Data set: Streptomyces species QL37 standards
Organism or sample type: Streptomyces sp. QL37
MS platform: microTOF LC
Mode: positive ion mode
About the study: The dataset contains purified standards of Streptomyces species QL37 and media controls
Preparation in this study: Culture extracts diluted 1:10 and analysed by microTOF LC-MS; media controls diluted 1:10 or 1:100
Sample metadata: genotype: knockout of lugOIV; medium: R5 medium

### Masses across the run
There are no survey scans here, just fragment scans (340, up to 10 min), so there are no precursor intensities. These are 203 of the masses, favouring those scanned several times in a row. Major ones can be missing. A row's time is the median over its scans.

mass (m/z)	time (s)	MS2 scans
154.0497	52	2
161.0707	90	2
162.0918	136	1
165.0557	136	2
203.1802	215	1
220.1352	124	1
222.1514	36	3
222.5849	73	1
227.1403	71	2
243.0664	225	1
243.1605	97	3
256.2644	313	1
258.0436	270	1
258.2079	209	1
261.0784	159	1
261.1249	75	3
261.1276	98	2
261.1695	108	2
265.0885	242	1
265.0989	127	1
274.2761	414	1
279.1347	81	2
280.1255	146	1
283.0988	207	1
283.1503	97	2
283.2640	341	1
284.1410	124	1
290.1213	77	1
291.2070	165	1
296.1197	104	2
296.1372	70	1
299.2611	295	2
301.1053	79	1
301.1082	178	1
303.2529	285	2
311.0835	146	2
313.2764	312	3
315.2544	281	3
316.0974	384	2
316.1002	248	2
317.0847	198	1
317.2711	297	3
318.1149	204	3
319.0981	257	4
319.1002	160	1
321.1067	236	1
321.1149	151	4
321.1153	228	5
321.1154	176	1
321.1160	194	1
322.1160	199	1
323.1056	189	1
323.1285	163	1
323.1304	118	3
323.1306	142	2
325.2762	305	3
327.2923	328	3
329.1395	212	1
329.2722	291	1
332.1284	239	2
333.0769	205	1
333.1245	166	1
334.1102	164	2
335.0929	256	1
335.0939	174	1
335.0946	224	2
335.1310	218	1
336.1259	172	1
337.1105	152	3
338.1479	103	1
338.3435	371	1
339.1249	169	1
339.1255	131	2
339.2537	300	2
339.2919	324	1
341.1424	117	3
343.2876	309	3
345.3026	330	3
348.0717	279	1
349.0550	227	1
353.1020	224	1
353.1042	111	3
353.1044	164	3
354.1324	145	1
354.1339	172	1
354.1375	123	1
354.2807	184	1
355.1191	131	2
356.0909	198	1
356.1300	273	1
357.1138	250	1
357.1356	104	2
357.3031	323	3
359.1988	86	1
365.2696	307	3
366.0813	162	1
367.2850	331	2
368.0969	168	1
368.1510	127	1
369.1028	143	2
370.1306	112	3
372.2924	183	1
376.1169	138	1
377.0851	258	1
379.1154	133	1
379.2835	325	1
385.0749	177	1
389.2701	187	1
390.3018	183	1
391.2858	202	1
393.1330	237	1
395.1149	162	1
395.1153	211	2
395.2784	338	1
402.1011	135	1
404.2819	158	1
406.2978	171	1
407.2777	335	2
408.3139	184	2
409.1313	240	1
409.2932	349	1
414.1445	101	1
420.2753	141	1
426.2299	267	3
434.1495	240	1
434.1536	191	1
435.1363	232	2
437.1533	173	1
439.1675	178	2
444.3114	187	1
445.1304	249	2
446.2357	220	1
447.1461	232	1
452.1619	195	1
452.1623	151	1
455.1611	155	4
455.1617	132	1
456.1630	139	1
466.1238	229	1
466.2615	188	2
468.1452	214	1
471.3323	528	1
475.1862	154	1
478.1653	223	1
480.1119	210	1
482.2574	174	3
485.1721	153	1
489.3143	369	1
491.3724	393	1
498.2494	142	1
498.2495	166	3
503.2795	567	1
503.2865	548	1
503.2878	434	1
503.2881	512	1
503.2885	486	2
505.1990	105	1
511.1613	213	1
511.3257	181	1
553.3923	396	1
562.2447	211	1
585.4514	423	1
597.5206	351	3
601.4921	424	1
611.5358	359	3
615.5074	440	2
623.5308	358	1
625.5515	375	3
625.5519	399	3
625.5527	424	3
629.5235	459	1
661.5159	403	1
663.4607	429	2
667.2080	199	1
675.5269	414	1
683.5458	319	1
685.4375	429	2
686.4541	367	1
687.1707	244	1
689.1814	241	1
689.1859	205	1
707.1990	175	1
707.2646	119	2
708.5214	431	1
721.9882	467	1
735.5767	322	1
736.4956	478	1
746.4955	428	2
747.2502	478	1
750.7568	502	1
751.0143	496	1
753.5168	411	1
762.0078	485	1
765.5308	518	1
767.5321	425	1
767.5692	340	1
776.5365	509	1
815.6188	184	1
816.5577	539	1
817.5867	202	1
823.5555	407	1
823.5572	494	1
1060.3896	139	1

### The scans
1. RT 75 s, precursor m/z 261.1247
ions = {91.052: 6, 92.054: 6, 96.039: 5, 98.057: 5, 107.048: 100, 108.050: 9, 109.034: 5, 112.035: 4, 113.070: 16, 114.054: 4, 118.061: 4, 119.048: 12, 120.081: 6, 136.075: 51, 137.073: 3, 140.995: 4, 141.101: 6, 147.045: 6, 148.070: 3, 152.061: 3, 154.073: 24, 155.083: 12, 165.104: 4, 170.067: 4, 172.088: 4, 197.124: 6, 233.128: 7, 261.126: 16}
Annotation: C14H16N2O3, [M+H]+: cyclo(tyrosyl-prolyl) or an isomer (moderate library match). O=C1NC(Cc2ccc(O)cc2)C(=O)N2CCCC12.
Peaks:
91.052: C2H7N2O2+ (C12H10O lost)
107.048: C7H7O+ (C7H10N2O2 lost)
113.070: C5H9N2O+ (C9H8O2 lost)
114.054: C5H8NO2+ (C9H9NO lost)
119.048: C8H7O+ (C6H10N2O2 lost)
136.075: C8H10NO+ (C6H7NO2 lost)
147.045: C9H7O2+ (C5H10N2O lost)
155.083: C7H11N2O2+ (C7H6O lost)
233.128: C13H17N2O2+ (CO lost)
261.126: C14H17N2O3+ precursor

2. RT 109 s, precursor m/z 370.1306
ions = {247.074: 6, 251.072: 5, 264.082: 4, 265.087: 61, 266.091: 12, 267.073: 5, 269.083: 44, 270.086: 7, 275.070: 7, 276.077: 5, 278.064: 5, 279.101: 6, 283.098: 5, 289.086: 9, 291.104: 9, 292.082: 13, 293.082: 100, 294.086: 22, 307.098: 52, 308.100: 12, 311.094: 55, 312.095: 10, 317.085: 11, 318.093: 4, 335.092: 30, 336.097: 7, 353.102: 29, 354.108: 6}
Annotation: Ion C20H20NO6+, likely [M+H]+ of C20H19NO6; structure open.
Peaks:
247.074: C17H11O2+ (C3H9NO4 lost)
251.072: C16H11O3+ (C4H9NO3 lost)
265.087: C17H13O3+ (C3H7NO3 lost)
269.083: C16H13O4+ (C4H7NO2 lost)
275.070: C18H11O3+
278.064: C13H12NO6+ (C7H8 lost)
279.101: C18H15O3+ (C2H5NO3 lost)
283.098: C17H15O4+ (C3H5NO2 lost)
289.086: C19H13O3+
291.104: C19H15O3+ (CH5NO3 lost)
292.082: C14H14NO6+ (C6H6 lost)
293.082: C18H13O4+ (C2H7NO2 lost)
307.098: C19H15O4+ (CH5NO2 lost)
311.094: C18H15O5+ (C2H5NO lost)
335.092: C20H15O5+ (H2O + NH3 lost)
353.102: C20H17O6+ (NH3 lost)

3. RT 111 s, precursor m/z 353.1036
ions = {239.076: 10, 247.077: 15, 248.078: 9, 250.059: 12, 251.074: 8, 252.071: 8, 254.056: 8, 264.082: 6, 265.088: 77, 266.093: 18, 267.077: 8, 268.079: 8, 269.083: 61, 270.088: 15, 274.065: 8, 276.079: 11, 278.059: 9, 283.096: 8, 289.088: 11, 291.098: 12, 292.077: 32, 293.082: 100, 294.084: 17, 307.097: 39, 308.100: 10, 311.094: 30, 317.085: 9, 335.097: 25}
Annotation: Elutes with scan 2, and together they fit one molecule, C20H19NO6, as [M+H]+ there and [M+H-NH3]+ here. From this scan alone: [M+H]+ of C20H16O6; a weak lead is COc1cccc2c1C(=O)c1c(O)cc3c(c1C2=O)C(=O)CC(C)(O)C3 or something close to it.
Peaks:
247.077: C17H11O2+ (C3H6O4 lost)
265.088: C17H13O3+ (C3H4O3 lost)
269.083: C16H13O4+ (C4H4O2 lost)
283.096: C17H15O4+ (C3H2O2 lost)
289.088: C19H13O3+ (CH2O2 + H2O lost)
293.082: C18H13O4+ (C2H4O2 lost)
307.097: C19H15O4+ (CH2O2 lost)
311.094: C18H15O5+ (C2H2O lost)
Candidates for C20H16O6 [M+H]+, with the chance of each:
COc1cccc2c1C(=O)c1c(O)cc3c(c1C2=O)C(=O)CC(C)(O)C3 (0.10)
none of these (0.90)

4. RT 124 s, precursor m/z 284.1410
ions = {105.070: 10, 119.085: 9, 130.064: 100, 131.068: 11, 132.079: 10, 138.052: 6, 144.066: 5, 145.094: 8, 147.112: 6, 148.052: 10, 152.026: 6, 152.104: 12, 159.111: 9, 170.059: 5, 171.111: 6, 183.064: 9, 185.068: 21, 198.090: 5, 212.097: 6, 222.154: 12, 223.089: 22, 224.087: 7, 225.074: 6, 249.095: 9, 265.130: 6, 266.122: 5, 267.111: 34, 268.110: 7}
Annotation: [M+H]+ of C16H17N3O2; a weak lead is cyclo(L-Trp-L-Pro), O=C1NC(Cc2c[nH]c3ccccc23)C(=O)N2CCCC12 or something close to it.
Peaks:
105.070: C8H9+ (C8H9N3O2 lost)
119.085: C9H11+ (C7H7N3O2 lost)
130.064: C9H8N+ (C7H10N2O2 lost)
170.059: C11H8NO+ (C5H10N2O lost)
198.090: C13H12NO+ (C3H6N2O lost)
223.089: C14H11N2O+ (C2H7NO lost)
267.111: C16H15N2O2+ (NH3 lost)
268.110: C15H14N3O2+ (CH4 lost)

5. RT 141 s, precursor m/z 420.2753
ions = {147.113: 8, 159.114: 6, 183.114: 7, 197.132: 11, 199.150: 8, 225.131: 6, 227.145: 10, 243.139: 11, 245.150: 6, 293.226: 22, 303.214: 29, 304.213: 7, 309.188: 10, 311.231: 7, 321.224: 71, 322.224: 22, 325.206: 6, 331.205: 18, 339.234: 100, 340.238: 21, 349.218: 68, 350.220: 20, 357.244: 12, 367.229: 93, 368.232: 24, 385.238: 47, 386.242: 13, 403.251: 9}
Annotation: Likely Dehydrocholic acid, CC(CCC(=O)O)C1CCC2C3C(=O)CC4CC(=O)CCC4(C)C3CC(=O)C12C or a close isomer (C24H34O5, [M+NH4]+).
Peaks:
197.132: C15H17+
199.150: C15H19+
227.145: C16H19O+ (C8H19NO4 lost)
243.139: C16H19O2+ (C8H19NO3 lost)
293.226: C22H29+
304.213: C15H30NO5+ (C9H8 lost)
309.188: C21H25O2+
321.224: C23H29O+
331.205: C24H27O+
339.234: C23H31O2+
349.218: C24H29O2+
357.244: C23H33O3+ (CH5NO2 lost)
367.229: C24H31O3+ (2 H2O + NH3 lost)
385.238: C24H33O4+ (H2O + NH3 lost)
403.251: C24H35O5+ (NH3 lost)
Candidates for C24H34O5 [M+NH4]+, with the chance of each:
Dehydrocholic acid, CC(CCC(=O)O)C1CCC2C3C(=O)CC4CC(=O)CCC4(C)C3CC(=O)C12C (0.35)
CC(CCC(=O)O)C1CCC2C3CC(=O)C4CC(=O)CCC4(C)C3CC(=O)C12C (0.17)
3,12,15-Trioxo-5beta-cholan-24-oic Acid, CC(CCC(=O)O)C1CC(=O)C2C3CCC4CC(=O)CCC4(C)C3CC(=O)C12C (0.08)
CC12C(=O)CC3C(C(=O)CC4(C)CC(=O)CCC34C)C1CCC2CCCC(=O)O (0.04)
none of these (0.36)

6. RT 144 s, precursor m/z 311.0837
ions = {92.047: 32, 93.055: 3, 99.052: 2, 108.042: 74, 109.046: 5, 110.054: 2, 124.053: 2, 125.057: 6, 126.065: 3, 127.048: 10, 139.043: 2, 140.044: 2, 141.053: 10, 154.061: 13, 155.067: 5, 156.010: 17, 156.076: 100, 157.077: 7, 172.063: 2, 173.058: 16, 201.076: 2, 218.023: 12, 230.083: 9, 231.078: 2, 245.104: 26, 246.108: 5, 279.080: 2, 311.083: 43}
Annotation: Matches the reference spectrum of Sulfadimethoxine. Formula C12H14N4O4S, ion [M+H]+, structure COc1cc(NS(=O)(=O)c2ccc(N)cc2)nc(OC)n1. The isomer Sulfadoxine (COc1ncnc(NS(=O)(=O)c2ccc(N)cc2)c1OC) fits about as well.
Peaks:
93.055: C3H9O3+
126.065: C5H8N3O+ (C7H7NO3S lost)
139.043: C4H11O3S+ (C8H4N4O lost)
140.044: C5H6N3O2+ (C7H9NO2S lost)
154.061: C6H8N3O2+ (C6H7NO2S lost)
156.010: C6H6NO2S+ (C6H9N3O2 lost)
156.076: C6H10N3O2+ (C6H5NO2S lost)
201.076: C10H9N4O+ (C2H6O3S lost)
218.023: C6H8N3O4S+ (C6H7N lost)
245.104: C12H13N4O2+ (H2O2S lost)
311.083: C12H15N4O4S+ precursor

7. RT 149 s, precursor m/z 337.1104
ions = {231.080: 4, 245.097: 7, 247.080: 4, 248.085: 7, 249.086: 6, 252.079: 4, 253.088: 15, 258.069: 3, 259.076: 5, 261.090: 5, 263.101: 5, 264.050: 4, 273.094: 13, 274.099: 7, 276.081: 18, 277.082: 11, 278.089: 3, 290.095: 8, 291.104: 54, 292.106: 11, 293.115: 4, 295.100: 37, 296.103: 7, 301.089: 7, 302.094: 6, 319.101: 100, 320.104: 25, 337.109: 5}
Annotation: Neutral formula C20H16O5 ([M+H]+); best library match 3-hydroxy-8-methoxy-3-methyl-2,4-dihydrobenzo[a]anthracene-1,7,12-trione, SMILES c1(OC)cccc2c1C(=O)c1ccc3c(c1C2=O)C(=O)CC(C)(O)C3.
Peaks:
231.080: C17H11O+ (C3H6O4 lost)
245.097: C18H13O+ (C2H4O4 lost)
253.088: C16H13O3+ (C4H4O2 lost)
259.076: C18H11O2+ (C2H6O3 lost)
261.090: C18H13O2+ (C2H4O3 lost)
273.094: C19H13O2+ (CH2O2 + H2O lost)
291.104: C19H15O3+ (CH2O2 lost)
301.089: C20H13O3+ (2 H2O lost)
337.109: C20H17O5+ precursor

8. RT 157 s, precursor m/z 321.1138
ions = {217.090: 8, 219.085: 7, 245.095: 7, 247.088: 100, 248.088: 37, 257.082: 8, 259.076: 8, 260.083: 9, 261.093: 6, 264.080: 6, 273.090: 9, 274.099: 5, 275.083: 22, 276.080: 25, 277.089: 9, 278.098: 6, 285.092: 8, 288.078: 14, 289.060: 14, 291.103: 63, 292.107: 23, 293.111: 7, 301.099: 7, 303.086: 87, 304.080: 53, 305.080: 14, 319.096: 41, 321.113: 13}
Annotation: Ion C20H17O4+, likely [M+H]+ of C20H16O4; structure open. Some main peaks are unassigned, so the spectrum may be mixed.

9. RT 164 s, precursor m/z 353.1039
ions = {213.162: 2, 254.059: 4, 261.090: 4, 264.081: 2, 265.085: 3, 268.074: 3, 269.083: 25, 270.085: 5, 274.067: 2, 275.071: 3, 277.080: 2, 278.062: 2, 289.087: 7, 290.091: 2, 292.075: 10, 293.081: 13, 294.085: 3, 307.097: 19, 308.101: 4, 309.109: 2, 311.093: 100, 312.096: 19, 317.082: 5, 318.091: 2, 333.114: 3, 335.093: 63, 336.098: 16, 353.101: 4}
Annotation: Level 2: 3,6-dihydroxy-8-methoxy-3-methyl-2,4-dihydrobenzo[a]anthracene-1,7,12-trione | C20H16O6 | [M+H]+ | COc1cccc2c1C(=O)c1c(O)cc3c(c1C2=O)C(=O)CC(C)(O)C3 A positional isomer or stereoisomer could give the same spectrum.
Peaks:
261.090: C18H13O2+ (C2H4O4 lost)
265.085: C17H13O3+ (C3H4O3 lost)
269.083: C16H13O4+ (C4H4O2 lost)
275.071: C18H11O3+ (C2H6O3 lost)
289.087: C19H13O3+ (CH2O2 + H2O lost)
293.081: C18H13O4+ (C2H4O2 lost)
307.097: C19H15O4+ (CH2O2 lost)
311.093: C18H15O5+ (C2H2O lost)
317.082: C20H13O4+ (2 H2O lost)
335.093: C20H15O5+ (H2O lost)
353.101: C20H17O6+ precursor

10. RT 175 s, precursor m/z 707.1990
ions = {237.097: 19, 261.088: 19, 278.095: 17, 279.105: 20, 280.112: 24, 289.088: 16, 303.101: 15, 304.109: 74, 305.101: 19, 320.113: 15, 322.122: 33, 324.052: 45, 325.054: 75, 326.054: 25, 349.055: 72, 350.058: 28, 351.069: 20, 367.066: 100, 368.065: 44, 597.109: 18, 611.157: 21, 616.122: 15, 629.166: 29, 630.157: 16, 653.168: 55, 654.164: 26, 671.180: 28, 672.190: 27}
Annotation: Tentatively Thioangucycline C, COc1cccc2c1C(=O)c1c(Sc3cc4c(c5c3C(O)c3c(OC)cccc3C5O)C(=O)CC(C)(O)C4)cc3c(c1C2=O)C(=O)CC(C)(O)C3 (C40H34O10S, [M+H]+).
Peaks:
261.088: C18H13O2+
303.101: C20H15O3+
611.157: C38H27O6S+
629.166: C38H29O7S+ (C2H6O3 lost)
653.168: C40H29O7S+ (3 H2O lost)
671.180: C40H31O8S+ (2 H2O lost)
Candidates for C40H34O10S [M+H]+, with the chance of each:
Thioangucycline C, COc1cccc2c1C(=O)c1c(Sc3cc4c(c5c3C(O)c3c(OC)cccc3C5O)C(=O)CC(C)(O)C4)cc3c(c1C2=O)C(=O)CC(C)(O)C3 (0.56)
none of these (0.44)

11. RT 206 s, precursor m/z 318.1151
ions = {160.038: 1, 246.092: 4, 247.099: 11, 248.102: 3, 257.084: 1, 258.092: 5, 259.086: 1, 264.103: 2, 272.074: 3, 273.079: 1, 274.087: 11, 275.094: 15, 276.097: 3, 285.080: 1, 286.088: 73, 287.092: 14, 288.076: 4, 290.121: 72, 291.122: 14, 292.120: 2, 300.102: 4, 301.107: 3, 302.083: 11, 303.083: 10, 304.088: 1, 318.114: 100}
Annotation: Ion C20H16NO3+, likely [M+H]+ of C20H15NO3; structure open.
Peaks:
246.092: C17H12NO+ (C3H4O2 lost)
258.092: C18H12NO+ (C2H4O2 lost)
272.074: C18H10NO2+ (C2H6O lost)
274.087: C18H12NO2+ (C2H4O lost)
286.088: C19H12NO2+ (CH4O lost)
290.121: C19H16NO2+ (CO lost)
300.102: C20H14NO2+ (H2O lost)
302.083: C19H12NO3+ (CH4 lost)
318.114: C20H16NO3+ precursor

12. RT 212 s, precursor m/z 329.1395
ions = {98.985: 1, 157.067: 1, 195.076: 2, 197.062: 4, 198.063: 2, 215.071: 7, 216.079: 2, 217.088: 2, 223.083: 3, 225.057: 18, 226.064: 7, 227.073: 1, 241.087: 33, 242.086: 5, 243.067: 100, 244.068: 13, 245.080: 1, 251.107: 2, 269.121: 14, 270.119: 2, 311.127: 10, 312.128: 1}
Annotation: C19H20O5, [M+H]+: Metamycin A or an isomer (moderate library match). CC(=O)C1c2cc3cccc(O)c3c(O)c2C(=O)CC1(O)C(C)C.
Peaks:
215.071: C13H11O3+ (C6H10O2 lost)
217.088: C13H13O3+ (C6H8O2 lost)
227.073: C14H11O3+ (C5H10O2 lost)
241.087: C15H13O3+ (C4H8O2 lost)
243.067: C14H11O4+ (C5H10O lost)
311.127: C19H19O4+ (H2O lost)

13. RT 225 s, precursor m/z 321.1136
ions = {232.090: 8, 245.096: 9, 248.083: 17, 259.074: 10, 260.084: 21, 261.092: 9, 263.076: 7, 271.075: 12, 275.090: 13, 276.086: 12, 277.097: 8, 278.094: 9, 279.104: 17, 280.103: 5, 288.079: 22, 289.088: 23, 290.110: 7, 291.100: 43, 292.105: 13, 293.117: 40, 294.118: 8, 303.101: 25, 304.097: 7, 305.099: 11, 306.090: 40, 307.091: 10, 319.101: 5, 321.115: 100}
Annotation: Ion C20H17O4+, likely [M+H]+ of C20H16O4; structure open.
Peaks:
245.096: C18H13O+ (C2H4O3 lost)
259.074: C18H11O2+ (C2H6O2 lost)
261.092: C18H13O2+ (C2H4O2 lost)
271.075: C19H11O2+
279.104: C18H15O3+ (C2H2O lost)
289.088: C19H13O3+ (CH4O lost)
291.100: C19H15O3+ (CH2O lost)
293.117: C19H17O3+ (CO lost)
303.101: C20H15O3+ (H2O lost)
321.115: C20H17O4+ precursor

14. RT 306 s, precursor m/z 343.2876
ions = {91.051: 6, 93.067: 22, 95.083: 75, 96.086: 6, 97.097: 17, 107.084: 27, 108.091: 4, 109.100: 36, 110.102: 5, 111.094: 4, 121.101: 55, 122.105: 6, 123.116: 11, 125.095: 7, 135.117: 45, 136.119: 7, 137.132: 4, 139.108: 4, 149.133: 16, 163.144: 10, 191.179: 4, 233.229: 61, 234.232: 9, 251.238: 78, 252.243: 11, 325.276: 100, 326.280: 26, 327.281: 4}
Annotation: [M+H]+ of MG 17:1, C20H38O4.
Peaks:
107.084: C8H11+
109.100: C8H13+
121.101: C9H13+
123.116: C9H15+
125.095: C8H13O+
135.117: C10H15+
137.132: C10H17+
149.133: C11H17+
233.229: C17H29+
251.238: C17H31O+ (C3H8O3 lost)
325.276: C20H37O3+ (H2O lost)

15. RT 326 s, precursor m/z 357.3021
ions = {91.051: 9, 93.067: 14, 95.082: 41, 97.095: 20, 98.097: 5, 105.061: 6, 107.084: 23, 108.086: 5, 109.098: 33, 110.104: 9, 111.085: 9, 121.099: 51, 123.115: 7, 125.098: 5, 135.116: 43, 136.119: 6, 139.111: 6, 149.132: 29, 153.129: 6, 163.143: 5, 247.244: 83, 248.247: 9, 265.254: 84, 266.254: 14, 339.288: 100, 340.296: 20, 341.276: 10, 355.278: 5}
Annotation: Level 3: C21H40O4 | [M+H]+ | MG 18:1 or isomer.
Peaks:
107.084: C8H11+
121.099: C9H13+
135.116: C10H15+
139.111: C9H15O+
149.132: C11H17+
153.129: C10H17O+
247.244: C18H31+
265.254: C18H33O+ (C3H8O3 lost)
339.288: C21H39O3+ (H2O lost)

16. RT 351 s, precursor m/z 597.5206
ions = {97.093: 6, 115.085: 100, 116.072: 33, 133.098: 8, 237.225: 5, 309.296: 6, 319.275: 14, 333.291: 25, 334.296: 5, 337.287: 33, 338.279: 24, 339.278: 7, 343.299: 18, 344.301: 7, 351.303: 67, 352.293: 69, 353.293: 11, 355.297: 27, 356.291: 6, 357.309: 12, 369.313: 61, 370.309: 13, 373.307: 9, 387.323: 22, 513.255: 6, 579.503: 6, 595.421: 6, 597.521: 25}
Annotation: Ion C35H69N2O5+, likely [M+H]+ of C35H68N2O5; structure open.
Peaks:
115.085: C5H11N2O+
116.072: C5H10NO2+
133.098: C5H13N2O2+
319.275: C20H35N2O+
337.287: C20H37N2O2+
343.299: C19H39N2O3+
351.303: C21H39N2O2+
355.297: C20H39N2O3+
357.309: C20H41N2O3+
369.313: C21H41N2O3+
373.307: C20H41N2O4+
387.323: C21H43N2O4+
579.503: C35H67N2O4+ (H2O lost)
597.521: C35H69N2O5+ precursor
Candidates for C35H68N2O5 [M+H]+, with the chance of each:
CCCCCCCCCCCCCC(=O)OC(CCCCCCCCCCCCC)CC(=O)NC(CCCN)C(=O)O (in silico) (0.16)
none of these (0.84)

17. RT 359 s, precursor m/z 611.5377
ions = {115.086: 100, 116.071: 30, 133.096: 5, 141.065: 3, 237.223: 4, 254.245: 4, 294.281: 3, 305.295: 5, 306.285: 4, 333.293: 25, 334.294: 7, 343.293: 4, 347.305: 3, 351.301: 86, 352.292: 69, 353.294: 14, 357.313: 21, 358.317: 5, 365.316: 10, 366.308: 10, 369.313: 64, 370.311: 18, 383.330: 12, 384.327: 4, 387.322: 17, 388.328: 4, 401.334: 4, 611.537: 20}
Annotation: Ion C36H71N2O5+, likely [M+H]+ of C36H70N2O5; structure open. Class: Carboxylic acids and derivatives.
Peaks:
115.086: C5H11N2O+
116.071: C5H10NO2+
133.096: C5H13N2O2+
254.245: C16H32NO+
305.295: C20H37N2+
333.293: C21H37N2O+
351.301: C21H39N2O2+
357.313: C20H41N2O3+
365.316: C22H41N2O2+
369.313: C21H41N2O3+
383.330: C22H43N2O3+
387.322: C21H43N2O4+
611.537: C36H71N2O5+ precursor
Candidates for C36H70N2O5 [M+H]+, with the chance of each:
CCCCCCCCCCCCCC(CC(=O)NC(CCCN)C(=O)O)OC(=O)CCCCCCCCCCCC(C)C (in silico) (0.08)
CCCCCCCCCCCCCCC(=O)OC(CCCCCCCCCCCCC)CC(=O)NC(CCCN)C(=O)O (in silico) (0.03)
CC(C)CCCCCCCCCCCC(=O)OC(CCCCCCCCCCC(C)C)CC(=O)NC(CCCN)C(=O)O (in silico) (0.03)
none of these (0.86)

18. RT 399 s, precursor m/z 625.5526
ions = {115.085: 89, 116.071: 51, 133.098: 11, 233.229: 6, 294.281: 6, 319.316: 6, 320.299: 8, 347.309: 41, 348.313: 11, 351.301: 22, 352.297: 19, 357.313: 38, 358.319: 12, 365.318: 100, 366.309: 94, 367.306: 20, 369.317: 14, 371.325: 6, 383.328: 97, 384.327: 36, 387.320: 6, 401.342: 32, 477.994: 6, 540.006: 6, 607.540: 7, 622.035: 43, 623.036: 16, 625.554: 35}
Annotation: Ion C37H73N2O5+, likely [M+H]+ of C37H72N2O5; structure open. Class: Carboxylic acids and derivatives.
Peaks:
115.085: C5H11N2O+
116.071: C5H10NO2+
133.098: C5H13N2O2+
294.281: C19H36NO+
351.301: C21H39N2O2+
357.313: C20H41N2O3+
365.318: C22H41N2O2+
371.325: C21H43N2O3+
383.328: C22H43N2O3+
387.320: C21H43N2O4+
607.540: C37H71N2O4+ (H2O lost)
625.554: C37H73N2O5+ precursor
Candidates for C37H72N2O5 [M+H]+, with the chance of each:
Ornithine-containing lipid, CC(C)CCCCCCCCCCCC(=O)OC(CCCCCCCCCCCC(C)C)CC(=O)NC(CCCN)C(=O)O (0.19)
none of these (0.81)

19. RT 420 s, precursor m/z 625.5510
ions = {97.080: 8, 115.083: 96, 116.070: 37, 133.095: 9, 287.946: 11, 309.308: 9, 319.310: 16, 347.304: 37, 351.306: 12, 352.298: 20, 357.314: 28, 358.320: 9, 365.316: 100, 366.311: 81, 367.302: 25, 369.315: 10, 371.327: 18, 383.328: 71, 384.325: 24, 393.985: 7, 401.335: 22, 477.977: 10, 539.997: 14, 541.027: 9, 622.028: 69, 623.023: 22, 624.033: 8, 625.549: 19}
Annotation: Ion C37H73N2O5+, likely [M+H]+ of C37H72N2O5; structure open. Class: Carboxylic acids and derivatives.
Peaks:
116.070: C5H10NO2+
319.310: C21H39N2+
357.314: C20H41N2O3+
365.316: C22H41N2O2+
369.315: C21H41N2O3+
371.327: C21H43N2O3+
383.328: C22H43N2O3+
401.335: C22H45N2O4+
625.549: C37H73N2O5+ precursor
Candidates for C37H72N2O5 [M+H]+, with the chance of each:
Ornithine-containing lipid, CC(C)CCCCCCCCCCCC(=O)OC(CCCCCCCCCCCC(C)C)CC(=O)NC(CCCN)C(=O)O (0.19)
none of these (0.81)

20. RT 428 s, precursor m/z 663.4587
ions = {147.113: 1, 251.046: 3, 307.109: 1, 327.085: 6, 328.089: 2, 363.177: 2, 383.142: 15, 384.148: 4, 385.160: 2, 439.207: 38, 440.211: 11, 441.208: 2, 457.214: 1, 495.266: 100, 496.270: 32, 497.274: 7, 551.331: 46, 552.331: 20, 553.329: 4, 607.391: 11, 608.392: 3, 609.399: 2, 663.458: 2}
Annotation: C42H63O4P, seen as [M+H]+. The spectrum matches Tris(2,4-di-tert-butylphenyl)phosphate, CC(C)(C)c1ccc(OP(=O)(Oc2ccc(C(C)(C)C)cc2C(C)(C)C)Oc2ccc(C(C)(C)C)cc2C(C)(C)C)c(C(C)(C)C)c1 (MSI level 2). Stereochemistry is not determined.
Peaks:
383.142: C22H24O4P+
439.207: C26H32O4P+
495.266: C30H40O4P+ (C12H24 lost)
551.331: C34H48O4P+ (C8H16 lost)
607.391: C38H56O4P+ (C4H8 lost)
663.458: C42H64O4P+ precursor

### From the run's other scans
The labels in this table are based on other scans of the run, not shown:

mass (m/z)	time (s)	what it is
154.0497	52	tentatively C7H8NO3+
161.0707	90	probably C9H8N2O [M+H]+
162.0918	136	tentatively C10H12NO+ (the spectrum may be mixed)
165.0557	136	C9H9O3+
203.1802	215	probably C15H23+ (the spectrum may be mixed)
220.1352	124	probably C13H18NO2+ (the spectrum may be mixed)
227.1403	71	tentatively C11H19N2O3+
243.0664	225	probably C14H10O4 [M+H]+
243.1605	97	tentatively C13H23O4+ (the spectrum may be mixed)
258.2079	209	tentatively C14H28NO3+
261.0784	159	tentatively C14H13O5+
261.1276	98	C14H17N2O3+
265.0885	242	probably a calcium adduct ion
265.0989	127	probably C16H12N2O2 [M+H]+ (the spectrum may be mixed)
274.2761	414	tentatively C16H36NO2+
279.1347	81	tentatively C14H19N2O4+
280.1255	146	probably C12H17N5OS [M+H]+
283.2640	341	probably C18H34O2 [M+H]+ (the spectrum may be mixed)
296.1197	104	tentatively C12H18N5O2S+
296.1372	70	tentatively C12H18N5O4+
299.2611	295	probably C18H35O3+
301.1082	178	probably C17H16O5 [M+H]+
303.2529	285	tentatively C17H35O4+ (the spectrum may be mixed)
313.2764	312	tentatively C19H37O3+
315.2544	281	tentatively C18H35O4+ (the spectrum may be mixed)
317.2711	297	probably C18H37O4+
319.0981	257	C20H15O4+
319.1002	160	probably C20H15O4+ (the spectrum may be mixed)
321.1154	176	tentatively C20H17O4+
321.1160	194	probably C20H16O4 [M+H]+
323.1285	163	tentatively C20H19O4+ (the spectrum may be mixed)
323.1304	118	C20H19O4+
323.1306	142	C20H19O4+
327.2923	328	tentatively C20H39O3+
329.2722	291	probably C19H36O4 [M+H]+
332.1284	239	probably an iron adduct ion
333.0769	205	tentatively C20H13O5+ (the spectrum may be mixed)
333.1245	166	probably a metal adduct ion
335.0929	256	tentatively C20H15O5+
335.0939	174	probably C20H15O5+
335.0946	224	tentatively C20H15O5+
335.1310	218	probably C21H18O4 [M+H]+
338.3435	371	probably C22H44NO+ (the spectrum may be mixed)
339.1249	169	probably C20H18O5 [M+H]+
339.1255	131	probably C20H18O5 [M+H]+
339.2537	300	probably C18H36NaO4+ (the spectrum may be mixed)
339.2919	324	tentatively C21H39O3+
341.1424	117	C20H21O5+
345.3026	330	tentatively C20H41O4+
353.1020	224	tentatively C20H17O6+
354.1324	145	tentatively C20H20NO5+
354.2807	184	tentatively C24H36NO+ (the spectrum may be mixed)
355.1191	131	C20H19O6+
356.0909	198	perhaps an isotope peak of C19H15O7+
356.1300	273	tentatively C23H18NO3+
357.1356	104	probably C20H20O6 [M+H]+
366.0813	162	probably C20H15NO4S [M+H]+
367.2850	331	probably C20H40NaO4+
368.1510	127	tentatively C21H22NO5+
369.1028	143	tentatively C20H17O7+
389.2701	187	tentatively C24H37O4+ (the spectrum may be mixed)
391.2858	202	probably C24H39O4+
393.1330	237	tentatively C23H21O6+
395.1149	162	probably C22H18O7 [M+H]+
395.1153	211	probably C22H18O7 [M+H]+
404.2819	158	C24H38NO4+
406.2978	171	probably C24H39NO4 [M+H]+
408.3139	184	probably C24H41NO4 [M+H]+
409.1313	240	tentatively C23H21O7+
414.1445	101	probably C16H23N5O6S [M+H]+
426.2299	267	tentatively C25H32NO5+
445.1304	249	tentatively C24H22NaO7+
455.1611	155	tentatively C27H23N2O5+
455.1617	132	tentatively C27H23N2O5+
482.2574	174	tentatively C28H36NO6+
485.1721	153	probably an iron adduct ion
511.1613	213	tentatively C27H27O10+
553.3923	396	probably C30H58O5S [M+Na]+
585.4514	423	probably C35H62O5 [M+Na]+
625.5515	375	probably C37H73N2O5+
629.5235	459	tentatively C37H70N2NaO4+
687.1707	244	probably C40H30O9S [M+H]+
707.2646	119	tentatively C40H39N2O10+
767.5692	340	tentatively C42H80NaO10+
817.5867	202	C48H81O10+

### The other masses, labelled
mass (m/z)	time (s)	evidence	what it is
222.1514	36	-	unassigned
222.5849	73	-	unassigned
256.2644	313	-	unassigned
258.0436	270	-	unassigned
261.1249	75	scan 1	tentatively cyclo(tyrosyl-prolyl) or an isomer, C14H16N2O3 [M+H]+
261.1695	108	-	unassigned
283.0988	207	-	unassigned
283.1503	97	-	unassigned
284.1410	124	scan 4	tentatively cyclo(L-Trp-L-Pro) or an isomer, C16H17N3O2 [M+H]+
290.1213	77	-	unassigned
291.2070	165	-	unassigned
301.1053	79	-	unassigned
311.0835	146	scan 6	putatively Sulfadimethoxine or an isomer, C12H14N4O4S [M+H]+, often an added standard
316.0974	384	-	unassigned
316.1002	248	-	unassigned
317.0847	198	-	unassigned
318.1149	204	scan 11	probably C20H15NO3 [M+H]+
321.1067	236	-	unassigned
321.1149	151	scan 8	probably C20H16O4 [M+H]+ (the spectrum may be mixed)
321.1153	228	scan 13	probably C20H16O4 [M+H]+
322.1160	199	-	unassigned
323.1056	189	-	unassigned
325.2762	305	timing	probably [M+H-H2O]+ of the molecule that gives 343.2876 (MG 17:1)
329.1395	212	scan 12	tentatively Metamycin A or an isomer, C19H20O5 [M+H]+
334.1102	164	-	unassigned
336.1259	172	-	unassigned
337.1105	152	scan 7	putatively 3-hydroxy-8-methoxy-3-methyl-2,4-dihydrobenzo[a]anthracene-1,7,12-trione, C20H16O5 [M+H]+
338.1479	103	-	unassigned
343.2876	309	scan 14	MG 17:1, C20H38O4 [M+H]+
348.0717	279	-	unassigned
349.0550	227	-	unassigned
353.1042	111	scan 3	tentatively COc1cccc2c1C(=O)c1c(O)cc3c(c1C2=O)C(=O)CC(C)(O)C3 or an isomer, C20H16O6 [M+H]+
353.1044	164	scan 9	putatively 3,6-dihydroxy-8-methoxy-3-methyl-2,4-dihydrobenzo[a]anthracene-1,7,12-trione, C20H16O6 [M+H]+
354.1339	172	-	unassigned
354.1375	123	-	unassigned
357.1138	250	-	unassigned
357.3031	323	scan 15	tentatively MG 18:1 or an isomer, C21H40O4 [M+H]+
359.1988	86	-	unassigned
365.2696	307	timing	probably [M+Na]+ of the molecule that gives 343.2876 (MG 17:1)
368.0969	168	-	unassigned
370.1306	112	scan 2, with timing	probably [M+NH4]+ of the molecule that gives 353.1042 (C20H16O6)
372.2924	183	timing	probably [M+H-2H2O]+ of the molecule that gives 408.3139 (C24H41NO4)
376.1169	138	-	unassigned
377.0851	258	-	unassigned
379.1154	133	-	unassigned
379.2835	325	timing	probably [M+Na]+ of the molecule that gives 357.3031 (tentatively MG 18:1 or an isomer)
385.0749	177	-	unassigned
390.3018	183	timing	probably [M+H-H2O]+ of the molecule that gives 408.3139 (C24H41NO4)
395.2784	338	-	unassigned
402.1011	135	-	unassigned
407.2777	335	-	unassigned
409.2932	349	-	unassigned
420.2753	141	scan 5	likely Dehydrocholic acid or an isomer, C24H34O5 [M+NH4]+
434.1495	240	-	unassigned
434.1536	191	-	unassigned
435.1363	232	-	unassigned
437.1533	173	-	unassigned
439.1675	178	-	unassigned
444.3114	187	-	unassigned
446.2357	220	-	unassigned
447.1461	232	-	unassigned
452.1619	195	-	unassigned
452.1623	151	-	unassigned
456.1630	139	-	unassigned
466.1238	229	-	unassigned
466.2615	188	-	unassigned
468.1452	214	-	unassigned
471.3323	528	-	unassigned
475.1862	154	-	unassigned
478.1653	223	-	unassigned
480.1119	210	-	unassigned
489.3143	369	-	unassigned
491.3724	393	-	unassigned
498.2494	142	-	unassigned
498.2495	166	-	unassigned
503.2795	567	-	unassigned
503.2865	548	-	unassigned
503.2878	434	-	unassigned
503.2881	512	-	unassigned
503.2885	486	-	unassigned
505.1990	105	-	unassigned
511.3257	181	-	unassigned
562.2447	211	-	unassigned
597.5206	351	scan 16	probably C35H68N2O5 [M+H]+
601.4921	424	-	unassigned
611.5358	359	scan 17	probably C36H70N2O5 [M+H]+
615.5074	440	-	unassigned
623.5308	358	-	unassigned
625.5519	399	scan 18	probably C37H72N2O5 [M+H]+
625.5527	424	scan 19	probably C37H72N2O5 [M+H]+
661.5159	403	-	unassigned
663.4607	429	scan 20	putatively Tris(2,4-di-tert-butylphenyl)phosphate, C42H63O4P [M+H]+, usually a lab contaminant
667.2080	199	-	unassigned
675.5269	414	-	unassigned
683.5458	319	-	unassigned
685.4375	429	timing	probably [M+Na]+ of the molecule that gives 663.4607 (putatively Tris(2,4-di-tert-butylphenyl)phosphate), usually a lab contaminant
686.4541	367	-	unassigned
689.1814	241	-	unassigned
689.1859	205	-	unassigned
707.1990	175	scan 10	tentatively Thioangucycline C, C40H34O10S [M+H]+
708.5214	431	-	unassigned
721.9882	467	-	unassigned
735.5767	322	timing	probably [2M+Na]+ of the molecule that gives 357.3031 (tentatively MG 18:1 or an isomer)
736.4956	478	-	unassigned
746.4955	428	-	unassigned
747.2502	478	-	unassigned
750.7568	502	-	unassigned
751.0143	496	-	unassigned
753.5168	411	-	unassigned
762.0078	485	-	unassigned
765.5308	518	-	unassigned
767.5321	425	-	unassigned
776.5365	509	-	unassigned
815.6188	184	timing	probably [2M+H]+ of the molecule that gives 408.3139 (C24H41NO4)
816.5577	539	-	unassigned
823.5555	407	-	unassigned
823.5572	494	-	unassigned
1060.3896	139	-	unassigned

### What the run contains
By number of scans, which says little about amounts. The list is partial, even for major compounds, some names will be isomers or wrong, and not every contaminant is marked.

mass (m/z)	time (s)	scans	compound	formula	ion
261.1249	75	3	tentatively cyclo(tyrosyl-prolyl) or an isomer	C14H16N2O3	[M+H]+
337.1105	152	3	putatively 3-hydroxy-8-methoxy-3-methyl-2,4-dihydrobenzo[a]anthracene-1,7,12-trione	C20H16O5	[M+H]+
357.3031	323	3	tentatively MG 18:1 or an isomer	C21H40O4	[M+H]+
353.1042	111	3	tentatively COc1cccc2c1C(=O)c1c(O)cc3c(c1C2=O)C(=O)CC(C)(O)C3 or an isomer	C20H16O6	[M+H]+
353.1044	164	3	putatively 3,6-dihydroxy-8-methoxy-3-methyl-2,4-dihydrobenzo[a]anthracene-1,7,12-trione	C20H16O6	[M+H]+
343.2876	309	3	MG 17:1	C20H38O4	[M+H]+
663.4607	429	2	putatively Tris(2,4-di-tert-butylphenyl)phosphate, usually a lab contaminant	C42H63O4P	[M+H]+
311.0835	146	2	putatively Sulfadimethoxine or an isomer, often an added standard	C12H14N4O4S	[M+H]+
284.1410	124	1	tentatively cyclo(L-Trp-L-Pro) or an isomer	C16H17N3O2	[M+H]+
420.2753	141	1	likely Dehydrocholic acid or an isomer	C24H34O5	[M+NH4]+
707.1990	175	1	tentatively Thioangucycline C	C40H34O10S	[M+H]+
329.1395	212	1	tentatively Metamycin A or an isomer	C19H20O5	[M+H]+